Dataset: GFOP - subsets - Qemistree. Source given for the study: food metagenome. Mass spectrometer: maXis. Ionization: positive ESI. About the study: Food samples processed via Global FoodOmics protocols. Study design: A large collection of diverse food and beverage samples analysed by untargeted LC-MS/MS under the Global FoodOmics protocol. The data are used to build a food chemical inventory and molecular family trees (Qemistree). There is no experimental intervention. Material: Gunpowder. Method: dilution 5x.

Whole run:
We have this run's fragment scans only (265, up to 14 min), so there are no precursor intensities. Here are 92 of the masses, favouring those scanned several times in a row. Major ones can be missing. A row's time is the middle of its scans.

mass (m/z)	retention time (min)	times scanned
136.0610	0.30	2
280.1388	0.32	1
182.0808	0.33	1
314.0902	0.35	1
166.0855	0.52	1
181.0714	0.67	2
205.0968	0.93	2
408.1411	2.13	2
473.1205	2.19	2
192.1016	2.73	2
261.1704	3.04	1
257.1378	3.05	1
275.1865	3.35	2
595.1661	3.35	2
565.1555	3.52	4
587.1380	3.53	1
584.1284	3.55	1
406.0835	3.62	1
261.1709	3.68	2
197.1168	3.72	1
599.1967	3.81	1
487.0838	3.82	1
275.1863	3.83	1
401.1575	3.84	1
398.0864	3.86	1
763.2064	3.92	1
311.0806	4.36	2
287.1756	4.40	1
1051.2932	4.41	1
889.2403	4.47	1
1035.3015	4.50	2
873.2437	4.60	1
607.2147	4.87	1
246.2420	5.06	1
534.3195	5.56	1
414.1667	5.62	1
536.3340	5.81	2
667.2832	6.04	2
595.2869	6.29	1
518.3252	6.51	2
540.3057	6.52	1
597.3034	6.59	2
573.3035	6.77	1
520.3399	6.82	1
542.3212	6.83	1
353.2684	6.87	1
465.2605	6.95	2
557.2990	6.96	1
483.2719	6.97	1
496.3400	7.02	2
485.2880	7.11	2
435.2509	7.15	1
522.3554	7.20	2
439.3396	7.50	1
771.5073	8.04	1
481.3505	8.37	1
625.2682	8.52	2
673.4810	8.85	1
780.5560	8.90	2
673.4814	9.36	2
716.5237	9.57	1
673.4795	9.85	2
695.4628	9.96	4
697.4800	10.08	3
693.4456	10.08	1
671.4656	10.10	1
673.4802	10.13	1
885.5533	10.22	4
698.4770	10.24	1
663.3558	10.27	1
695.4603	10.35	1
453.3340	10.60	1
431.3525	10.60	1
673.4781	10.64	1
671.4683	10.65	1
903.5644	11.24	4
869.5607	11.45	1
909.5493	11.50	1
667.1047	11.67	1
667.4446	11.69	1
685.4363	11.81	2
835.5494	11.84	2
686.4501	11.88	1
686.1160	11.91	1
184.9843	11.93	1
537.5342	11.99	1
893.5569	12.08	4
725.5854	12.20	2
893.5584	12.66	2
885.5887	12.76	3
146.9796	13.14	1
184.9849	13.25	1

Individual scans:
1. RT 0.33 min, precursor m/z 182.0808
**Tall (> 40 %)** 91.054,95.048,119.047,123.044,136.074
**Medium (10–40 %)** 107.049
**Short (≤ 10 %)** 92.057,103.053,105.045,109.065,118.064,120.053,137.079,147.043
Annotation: [M+H]+, C9H11NO3, NC(Cc1ccc(O)cc1)C(=O)O, Tyrosine [level 2]. Class: Organic acids and derivatives > Carboxylic acids and derivatives.
Fragment ions: 91.054 C7H7+ benzyl/tropylium; 95.048 C6H7O+ from *c1ccc(O)cc1; 103.053 C8H7+ (CH5NO3 lost); 107.049 C7H7O+ hydroxybenzyl; 109.065 C7H9O+ from *Cc1ccc(O)cc1; 118.064 C8H8N+ (CH2O2 + H2O lost); 123.044 C7H7O2+ (C2H5NO lost); 136.074 C8H10NO+ tyrosine immonium; 147.043 C9H7O2+ (H2O + NH3 lost)

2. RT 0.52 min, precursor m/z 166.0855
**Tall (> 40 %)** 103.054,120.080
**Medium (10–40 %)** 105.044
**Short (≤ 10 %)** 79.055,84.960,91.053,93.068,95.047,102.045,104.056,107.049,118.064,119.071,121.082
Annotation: Putatively Phenylalanine (C9H11NO2, [M+H]+): NC(Cc1ccccc1)C(=O)O. Compound class: Organic acids and derivatives > Carboxylic acids and derivatives.
Fragment ions: 91.053 C7H7+ benzyl/tropylium; 103.054 C8H7+ (CH5NO2 lost); 118.064 C8H8N+ (CH4O2 lost); 120.080 C8H10N+ phenylalanine immonium

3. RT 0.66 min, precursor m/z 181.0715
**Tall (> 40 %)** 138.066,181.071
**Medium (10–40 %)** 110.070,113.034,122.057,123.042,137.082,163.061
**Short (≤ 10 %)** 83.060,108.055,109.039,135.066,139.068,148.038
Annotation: Putatively Theobromine (C7H8N4O2, [M+H]+): Cn1cnc2c1c(=O)[nH]c(=O)n2C Regioisomers cannot be ruled out by MS2. Class: Imidazopyrimidines.
Fragment ions: 83.060 C4H7N2+ (C3H2N2O2 lost); 108.055 C5H6N3+ (C2H3NO2 lost); 109.039 C5H5N2O+ (C2H4N2O lost); 110.070 C5H8N3+ (C2HNO2 lost); 113.034 C4H5N2O2+ (C3H4N2 lost); 122.057 C5H6N4+•; 123.042 C5H5N3O+•; 135.066 C6H7N4+ (CH2O2 lost); 137.082 C6H9N4+ (CO2 lost); 138.066 C6H8N3O+ (HNCO lost); 163.061 C7H7N4O+ (H2O lost); 181.071 C7H9N4O2+ (precursor)

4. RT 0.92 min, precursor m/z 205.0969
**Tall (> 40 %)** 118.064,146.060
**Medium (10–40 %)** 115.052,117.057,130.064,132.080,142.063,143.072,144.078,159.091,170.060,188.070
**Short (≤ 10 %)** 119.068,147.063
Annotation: Tryptophan, C11H12N2O2, [M+H]+, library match (level 2). SMILES NC(Cc1c[nH]c2ccccc12)C(=O)O.
Fragment ions: 117.057 C8H7N+•; 118.064 C8H8N+ from *c1c[nH]c2ccccc12; 130.064 C9H8N+ indolylmethyl (quinolinium); 132.080 C9H10N+ from *Cc1c[nH]c2ccccc12; 142.063 C10H8N+ (CH5NO2 lost); 143.072 C10H9N+•; 146.060 C9H8NO+ (C2H5NO lost); 159.091 C10H11N2+ tryptophan immonium; 170.060 C11H8NO+ (H2O + NH3 lost); 188.070 C11H10NO2+ (NH3 lost)

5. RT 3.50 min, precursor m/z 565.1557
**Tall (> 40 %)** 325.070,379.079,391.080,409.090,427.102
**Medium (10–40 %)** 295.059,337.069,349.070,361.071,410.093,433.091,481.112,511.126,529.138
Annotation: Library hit: Isoschaftoside; C26H28O14; [M+H]+; c1cc(-c2cc(=O)c3c(O)c(C4OCC(O)C(O)C4O)c(O)c(C4OC(CO)C(O)C(O)C4O)c3o2)ccc1O.
Fragment ions: 295.059 C17H11O5+; 325.070 C18H13O6+; 337.069 C19H13O6+; 427.102 C22H19O9+; 433.091 C24H17O8+; 481.112 C25H21O10+

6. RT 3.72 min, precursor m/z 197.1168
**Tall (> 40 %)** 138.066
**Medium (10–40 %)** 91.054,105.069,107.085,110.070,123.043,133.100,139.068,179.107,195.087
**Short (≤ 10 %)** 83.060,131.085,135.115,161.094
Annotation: Tentatively Loliolide, CC1(C)CC(O)CC2(C)OC(=O)C=C12 (C11H16O3, [M+H]+).
Fragment ions: 91.054 C7H7+; 105.069 C8H9+ (C3H8O3 lost); 107.085 C8H11+ (C3H6O3 lost); 123.043 C7H7O2+ (C4H10O lost); 131.085 C10H11+; 133.100 C10H13+ (CH2O2 + H2O lost); 135.115 C10H15+ (CH2O3 lost); 138.066 C8H10O2+•; 161.094 C11H13O+ (2 H2O lost)
Possible structures for C11H16O3 [M+H]+ (probability): Loliolide, CC1(C)CC(O)CC2(C)OC(=O)C=C12 (0.65); CC1(C)CC2=CC(=O)OC2C(C)(O)C1 (0.06); something else (0.29)

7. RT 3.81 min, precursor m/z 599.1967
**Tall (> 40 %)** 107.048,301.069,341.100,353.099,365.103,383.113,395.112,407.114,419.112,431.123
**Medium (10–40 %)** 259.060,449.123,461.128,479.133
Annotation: [M+H]+ of C27H34O15, probably Phloretin + C-Hex, C-Hex, O=C(CCc1ccc(O)cc1)c1c(O)c(C2OC(CO)C(O)C(O)C2O)c(O)c(C2OC(CO)C(O)C(O)C2O)c1O. Likely class: Linear 1,3-diarylpropanoids.
Fragment ions: 107.048 C7H7O+ hydroxybenzyl; 301.069 C16H13O6+; 341.100 C19H17O6+; 365.103 C14H21O11+; 407.114 C16H23O12+; 419.112 C24H19O7+; 449.123 C25H21O8+; 461.128 C19H25O13+; 479.133 C26H23O9+
Possible structures for C27H34O15 [M+H]+ (probability): Phloretin + C-Hex, C-Hex, O=C(CCc1ccc(O)cc1)c1c(O)c(C2OC(CO)C(O)C(O)C2O)c(O)c(C2OC(CO)C(O)C(O)C2O)c1O (0.75); O=C(CCc1cc(C2OC(CO)C(O)C(O)C2O)c(O)c(C2OC(CO)C(O)C(O)C2O)c1)c1c(O)cc(O)cc1O (0.04); something else (0.21)

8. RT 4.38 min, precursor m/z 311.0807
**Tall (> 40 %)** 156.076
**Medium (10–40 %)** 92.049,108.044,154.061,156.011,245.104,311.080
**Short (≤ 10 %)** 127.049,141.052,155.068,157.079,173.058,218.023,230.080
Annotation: [M+H]+ of C12H14N4O4S, probably Sulfadimethoxine, COc1cc(NS(=O)(=O)c2ccc(N)cc2)nc(OC)n1. Likely class: Benzene and substituted derivatives.
Fragment ions: 92.049 C6H6N+ from *c1ccc(N)cc1; 108.044 C6H6NO+; 154.061 C6H8N3O2+ from *Nc1cc(OC)nc(OC)n1; 156.011 C6H6NO2S+ from *S(=O)(=O)c1ccc(N)cc1; 156.076 C6H10N3O2+ from *Nc1cc(OC)nc(OC)n1; 218.023 C6H8N3O4S+ from *S(=O)(=O)Nc1cc(OC)nc(OC)n1; 311.080 C12H15N4O4S+ (precursor)
Possible structures for C12H14N4O4S [M+H]+ (probability): Sulfadimethoxine, COc1cc(NS(=O)(=O)c2ccc(N)cc2)nc(OC)n1 (0.79); sulphamoprine, COc1cc(OC)nc(NS(=O)(=O)c2ccc(N)cc2)n1 (0.09); Sulfadoxine, COc1ncnc(NS(=O)(=O)c2ccc(N)cc2)c1OC (0.05); something else (0.07)

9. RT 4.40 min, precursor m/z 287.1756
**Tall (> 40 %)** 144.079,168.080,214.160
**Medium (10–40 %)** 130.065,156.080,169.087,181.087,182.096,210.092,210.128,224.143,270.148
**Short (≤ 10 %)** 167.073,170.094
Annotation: Tentatively CCCCCC1NC(C(=O)O)Cc2c1[nH]c1ccccc21 or a related isomer (C17H22N2O2, [M+H]+).
Fragment ions: 144.079 C10H10N+; 156.080 C11H10N+; 168.080 C12H10N+; 169.087 C12H11N+•; 181.087 C13H11N+•; 182.096 C13H12N+; 224.143 C16H18N+ (CH5NO2 lost); 270.148 C17H20NO2+ (NH3 lost)
Possible structures for C17H22N2O2 [M+H]+ (probability): CCCCCC1NC(C(=O)O)Cc2c1[nH]c1ccccc21 (0.39); something else (0.61)

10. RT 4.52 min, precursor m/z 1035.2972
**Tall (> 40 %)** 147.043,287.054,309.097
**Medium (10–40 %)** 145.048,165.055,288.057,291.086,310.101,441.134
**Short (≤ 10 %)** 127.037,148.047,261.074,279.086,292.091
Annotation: Tentatively CC1OC(OCC2OC(Oc3c(-c4ccc(O)cc4)oc4cc(O)cc(O)c4c3=O)C(OC(=O)C=Cc3ccc(O)cc3)C(OC3OCC(O)C(O)C3O)C2O)C(O)C(OC2OC(CO)C(O)C(O)C2O)C1O or a related isomer (C47H54O26, [M+H]+). Likely class: Flavonoids.
Fragment ions: 145.048 C6H9O4+; 147.043 C9H7O2+; 261.074 C14H13O5+; 279.086 C14H15O6+; 287.054 C15H11O6+; 291.086 C15H15O6+; 441.134 C20H25O11+
Possible structures for C47H54O26 [M+H]+ (probability): CC1OC(OCC2OC(Oc3c(-c4ccc(O)cc4)oc4cc(O)cc(O)c4c3=O)C(OC(=O)C=Cc3ccc(O)cc3)C(OC3OCC(O)C(O)C3O)C2O)C(O)C(OC2OC(CO)C(O)C(O)C2O)C1O (0.40); CC1OC(OCC2OC(Oc3c(-c4ccc(O)cc4)oc4cc(O)cc(O)c4c3=O)C(OC(=O)C=Cc3ccc(O)cc3)C(OC3OC(CO)C(O)C(O)C3O)C2O)C(O)C(OC2OCC(O)C(O)C2O)C1O (in silico) (0.04); something else (0.56)

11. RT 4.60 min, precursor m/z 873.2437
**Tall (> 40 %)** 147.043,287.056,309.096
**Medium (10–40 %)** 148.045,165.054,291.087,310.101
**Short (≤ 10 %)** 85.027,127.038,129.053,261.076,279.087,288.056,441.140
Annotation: camellikaempferoside A, C41H44O21, [M+H]+, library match (level 2). SMILES o1c(-c2ccc(O)cc2)c(OC2OC(COC3OC(C)C(O)C(O)C3O)C(O)C(OC3OCC(O)C(O)C3O)C2OC(=O)C=Cc2ccc(O)cc2)c(=O)c2c(O)cc(O)cc12 Regioisomers cannot be ruled out by MS2.
Fragment ions: 127.038 C6H7O3+; 129.053 C6H9O3+; 147.043 C9H7O2+; 165.054 C9H9O3+; 309.096 C15H17O7+; 441.140 C13H29O16+

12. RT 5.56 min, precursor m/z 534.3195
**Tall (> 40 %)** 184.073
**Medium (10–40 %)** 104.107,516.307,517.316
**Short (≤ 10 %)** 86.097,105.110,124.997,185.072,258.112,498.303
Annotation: Tentatively the lipid LPC 18:3;O (C26H48NO8P, [M+H]+).
Fragment ions: 104.107 C5H14NO+; 184.073 C5H15NO4P+; 516.307 C26H47NO7P+ (H2O lost); 517.316 C26H48NO7P+•

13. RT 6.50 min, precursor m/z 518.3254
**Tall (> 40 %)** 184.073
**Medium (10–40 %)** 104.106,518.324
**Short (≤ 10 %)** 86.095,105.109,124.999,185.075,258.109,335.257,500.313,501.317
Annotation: Lipid: LPC 18:3 (C26H48NO7P, [M+H]+).
Fragment ions: 104.106 C5H14NO+; 124.999 C2H6O4P+; 184.073 C5H15NO4P+; 500.313 C26H47NO6P+ (H2O lost); 518.324 C26H49NO7P+ (precursor)

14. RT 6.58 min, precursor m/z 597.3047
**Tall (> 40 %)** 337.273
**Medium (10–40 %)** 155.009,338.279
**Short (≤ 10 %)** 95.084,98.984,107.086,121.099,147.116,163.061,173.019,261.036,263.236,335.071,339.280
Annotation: Tentatively the lipid LPI 18:2 (C27H49O12P, [M+H]+).
Fragment ions: 98.984 H4O4P+; 155.009 C3H8O5P+; 173.019 C3H10O6P+; 263.236 C18H31O+; 335.071 C9H20O11P+; 337.273 C21H37O3+

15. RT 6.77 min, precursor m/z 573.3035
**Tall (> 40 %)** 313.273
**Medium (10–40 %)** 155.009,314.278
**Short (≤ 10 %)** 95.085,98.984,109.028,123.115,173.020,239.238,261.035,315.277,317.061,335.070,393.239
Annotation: Likely the lipid LPI 16:0 (C25H49O12P, [M+H]+).
Fragment ions: 98.984 H4O4P+; 155.009 C3H8O5P+; 313.273 C19H37O3+

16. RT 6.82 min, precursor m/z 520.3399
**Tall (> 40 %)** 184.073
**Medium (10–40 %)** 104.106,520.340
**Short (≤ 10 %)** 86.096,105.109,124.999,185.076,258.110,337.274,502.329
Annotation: Fragments are those of a lysophosphatidylcholine. Mass fits LPC 18:2, C26H50NO7P, as [M+H]+.
Fragment ions: 104.106 C5H14NO+; 124.999 C2H6O4P+; 184.073 C5H15NO4P+; 520.340 C26H51NO7P+ (precursor)

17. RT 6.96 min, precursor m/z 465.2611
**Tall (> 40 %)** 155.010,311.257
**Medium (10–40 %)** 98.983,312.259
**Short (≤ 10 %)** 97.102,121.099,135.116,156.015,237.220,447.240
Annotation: Tentatively the lipid LPG 16:1 (C22H43O9P, [M+H-H2O]+).
Fragment ions: 98.983 H4O4P+; 121.099 C9H13+; 135.116 C10H15+; 155.010 C3H8O5P+; 237.220 C16H29O+; 311.257 C19H35O3+

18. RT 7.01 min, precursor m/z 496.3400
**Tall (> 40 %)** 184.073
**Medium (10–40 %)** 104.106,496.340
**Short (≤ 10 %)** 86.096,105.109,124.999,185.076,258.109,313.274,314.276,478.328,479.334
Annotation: LPC 16:0, C24H50NO7P, [M+H]+; lysophosphatidylcholine by its class-specific fragments.
Fragment ions: 86.096 C5H12N+; 104.106 C5H14NO+; 124.999 C2H6O4P+; 184.073 C5H15NO4P+; 478.328 C24H49NO6P+ (H2O lost); 496.340 C24H51NO7P+ (precursor)

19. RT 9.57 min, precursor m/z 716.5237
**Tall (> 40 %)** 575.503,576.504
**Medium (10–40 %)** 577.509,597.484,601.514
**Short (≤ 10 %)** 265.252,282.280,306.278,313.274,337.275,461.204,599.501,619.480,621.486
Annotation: Lipid: PE 34:2 (C39H74NO8P, [M+H]+).
Fragment ions: 265.252 C18H33O+; 306.278 C20H36NO+; 575.503 C37H67O4+; 576.504 C37H68O4+•; 619.480 C38H68O4P+

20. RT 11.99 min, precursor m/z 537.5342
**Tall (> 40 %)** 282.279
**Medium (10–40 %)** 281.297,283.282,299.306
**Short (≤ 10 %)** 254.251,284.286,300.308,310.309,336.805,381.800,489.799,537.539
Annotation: Tentatively N-[2-(hexadecanoylamino)ethyl]hexadecanamide, CCCCCCCCCCCCCCCC(=O)NCCNC(=O)CCCCCCCCCCCCCCC or a related isomer (C34H68N2O2, [M+H]+). Likely class: Fatty Acyls. This scan alone may not settle the call.
Fragment ions: 282.279 C18H36NO+

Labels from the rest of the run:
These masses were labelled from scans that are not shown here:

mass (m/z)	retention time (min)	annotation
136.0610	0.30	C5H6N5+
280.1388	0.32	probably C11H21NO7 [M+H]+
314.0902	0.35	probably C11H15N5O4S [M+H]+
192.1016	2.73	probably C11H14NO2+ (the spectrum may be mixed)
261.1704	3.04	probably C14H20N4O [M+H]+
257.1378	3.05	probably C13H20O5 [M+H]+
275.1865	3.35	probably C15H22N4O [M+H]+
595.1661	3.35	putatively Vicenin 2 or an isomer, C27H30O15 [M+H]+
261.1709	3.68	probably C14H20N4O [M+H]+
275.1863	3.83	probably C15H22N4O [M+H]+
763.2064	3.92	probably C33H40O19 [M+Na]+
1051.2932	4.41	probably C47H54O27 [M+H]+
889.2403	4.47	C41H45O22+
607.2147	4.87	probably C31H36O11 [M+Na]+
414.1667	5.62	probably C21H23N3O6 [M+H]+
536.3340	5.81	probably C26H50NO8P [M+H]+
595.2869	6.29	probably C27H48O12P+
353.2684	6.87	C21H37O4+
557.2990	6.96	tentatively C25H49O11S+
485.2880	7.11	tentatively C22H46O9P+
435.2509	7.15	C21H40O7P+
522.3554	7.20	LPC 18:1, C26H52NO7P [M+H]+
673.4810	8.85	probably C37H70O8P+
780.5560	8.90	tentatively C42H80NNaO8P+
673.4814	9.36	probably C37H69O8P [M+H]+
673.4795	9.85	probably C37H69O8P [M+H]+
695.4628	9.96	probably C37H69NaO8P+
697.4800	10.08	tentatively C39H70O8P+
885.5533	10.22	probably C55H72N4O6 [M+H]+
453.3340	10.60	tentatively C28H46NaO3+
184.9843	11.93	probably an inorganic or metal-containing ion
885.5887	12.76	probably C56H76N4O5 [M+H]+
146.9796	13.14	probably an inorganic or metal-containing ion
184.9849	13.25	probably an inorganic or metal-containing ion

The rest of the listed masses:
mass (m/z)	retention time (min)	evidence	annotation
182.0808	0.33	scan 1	putatively Tyrosine, C9H11NO3 [M+H]+
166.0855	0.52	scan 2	putatively Phenylalanine, C9H11NO2 [M+H]+
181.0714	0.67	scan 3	putatively Theobromine, C7H8N4O2 [M+H]+
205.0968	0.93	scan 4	putatively Tryptophan, C11H12N2O2 [M+H]+
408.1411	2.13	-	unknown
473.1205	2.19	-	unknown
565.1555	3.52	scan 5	putatively Isoschaftoside, C26H28O14 [M+H]+
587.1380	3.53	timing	probably [M+Na]+ of the molecule that gives 565.1555 (putatively Isoschaftoside)
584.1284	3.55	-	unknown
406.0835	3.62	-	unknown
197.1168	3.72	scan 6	tentatively Loliolide, C11H16O3 [M+H]+
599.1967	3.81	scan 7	likely Phloretin + C-Hex, C-Hex, C27H34O15 [M+H]+
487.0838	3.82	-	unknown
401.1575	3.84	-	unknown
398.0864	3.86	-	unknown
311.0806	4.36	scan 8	likely Sulfadimethoxine, C12H14N4O4S [M+H]+, often an added standard
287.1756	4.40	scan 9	tentatively CCCCCC1NC(C(=O)O)Cc2c1[nH]c1ccccc21 or an isomer, C17H22N2O2 [M+H]+
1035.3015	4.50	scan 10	tentatively CC1OC(OCC2OC(Oc3c(-c4ccc(O)cc4)oc4cc(O)cc(O)c4c3=O)C(OC(=O)C=Cc3ccc(O)cc3)C(OC3OCC(O)C(O)C3O)C2O)C(O)C(OC2OC(CO)C(O)C(O)C2O)C1O or an isomer, C47H54O26 [M+H]+
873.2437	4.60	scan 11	putatively camellikaempferoside A or an isomer, C41H44O21 [M+H]+
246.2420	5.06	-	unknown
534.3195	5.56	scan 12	tentatively LPC 18:3;O, C26H48NO8P [M+H]+
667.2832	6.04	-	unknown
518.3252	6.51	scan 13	LPC 18:3, C26H48NO7P [M+H]+
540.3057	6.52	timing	probably [M+Na]+ of the molecule that gives 518.3252 (LPC 18:3)
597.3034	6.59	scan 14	tentatively LPI 18:2, C27H49O12P [M+H]+
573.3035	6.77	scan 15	likely LPI 16:0, C25H49O12P [M+H]+
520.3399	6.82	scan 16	LPC 18:2, C26H50NO7P [M+H]+
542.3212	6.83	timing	probably [M+Na]+ of the molecule that gives 520.3399 (LPC 18:2)
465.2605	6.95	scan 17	tentatively LPG 16:1, C22H43O9P [M+H-H2O]+
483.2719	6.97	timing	probably [M+H]+ of the molecule that gives 465.2605 (tentatively LPG 16:1)
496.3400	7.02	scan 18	LPC 16:0, C24H50NO7P [M+H]+
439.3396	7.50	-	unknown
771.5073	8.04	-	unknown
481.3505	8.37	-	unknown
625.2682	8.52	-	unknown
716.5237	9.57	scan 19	PE 34:2, C39H74NO8P [M+H]+
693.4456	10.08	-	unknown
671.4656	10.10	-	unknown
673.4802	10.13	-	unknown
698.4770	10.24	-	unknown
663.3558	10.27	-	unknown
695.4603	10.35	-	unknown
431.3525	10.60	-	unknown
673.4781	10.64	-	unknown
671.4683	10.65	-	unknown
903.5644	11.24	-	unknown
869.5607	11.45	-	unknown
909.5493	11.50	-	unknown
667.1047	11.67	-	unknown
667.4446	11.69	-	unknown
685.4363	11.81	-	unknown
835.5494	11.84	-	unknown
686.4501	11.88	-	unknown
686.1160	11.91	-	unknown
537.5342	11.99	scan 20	tentatively N-[2-(hexadecanoylamino)ethyl]hexadecanamide or an isomer, C34H68N2O2 [M+H]+, usually a lab contaminant
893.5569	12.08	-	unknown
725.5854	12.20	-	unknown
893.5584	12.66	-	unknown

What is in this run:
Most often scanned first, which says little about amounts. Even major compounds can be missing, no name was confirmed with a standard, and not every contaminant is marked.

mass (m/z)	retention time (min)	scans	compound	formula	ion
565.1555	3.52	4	putatively Isoschaftoside	C26H28O14	[M+H]+
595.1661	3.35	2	putatively Vicenin 2 or an isomer	C27H30O15	[M+H]+
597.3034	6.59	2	tentatively LPI 18:2	C27H49O12P	[M+H]+
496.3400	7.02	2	LPC 16:0	C24H50NO7P	[M+H]+
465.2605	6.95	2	tentatively LPG 16:1	C22H43O9P	[M+H-H2O]+
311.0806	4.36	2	likely Sulfadimethoxine, often an added standard	C12H14N4O4S	[M+H]+
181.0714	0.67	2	putatively Theobromine	C7H8N4O2	[M+H]+
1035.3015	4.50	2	tentatively CC1OC(OCC2OC(Oc3c(-c4ccc(O)cc4)oc4cc(O)cc(O)c4c3=O)C(OC(=O)C=Cc3ccc(O)cc3)C(OC3OCC(O)C(O)C3O)C2O)C(O)C(OC2OC(CO)C(O)C(O)C2O)C1O or an isomer	C47H54O26	[M+H]+
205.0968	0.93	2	putatively Tryptophan	C11H12N2O2	[M+H]+
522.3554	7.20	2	LPC 18:1	C26H52NO7P	[M+H]+
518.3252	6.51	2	LPC 18:3	C26H48NO7P	[M+H]+
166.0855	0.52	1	putatively Phenylalanine	C9H11NO2	[M+H]+
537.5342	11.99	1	tentatively N-[2-(hexadecanoylamino)ethyl]hexadecanamide or an isomer, usually a lab contaminant	C34H68N2O2	[M+H]+
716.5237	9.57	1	PE 34:2	C39H74NO8P	[M+H]+
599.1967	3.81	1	likely Phloretin + C-Hex, C-Hex	C27H34O15	[M+H]+
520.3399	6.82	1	LPC 18:2	C26H50NO7P	[M+H]+
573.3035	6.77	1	likely LPI 16:0	C25H49O12P	[M+H]+
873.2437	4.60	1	putatively camellikaempferoside A or an isomer	C41H44O21	[M+H]+
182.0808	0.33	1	putatively Tyrosine	C9H11NO3	[M+H]+
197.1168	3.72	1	tentatively Loliolide	C11H16O3	[M+H]+
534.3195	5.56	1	tentatively LPC 18:3;O	C26H48NO8P	[M+H]+
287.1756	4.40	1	tentatively CCCCCC1NC(C(=O)O)Cc2c1[nH]c1ccccc21 or an isomer	C17H22N2O2	[M+H]+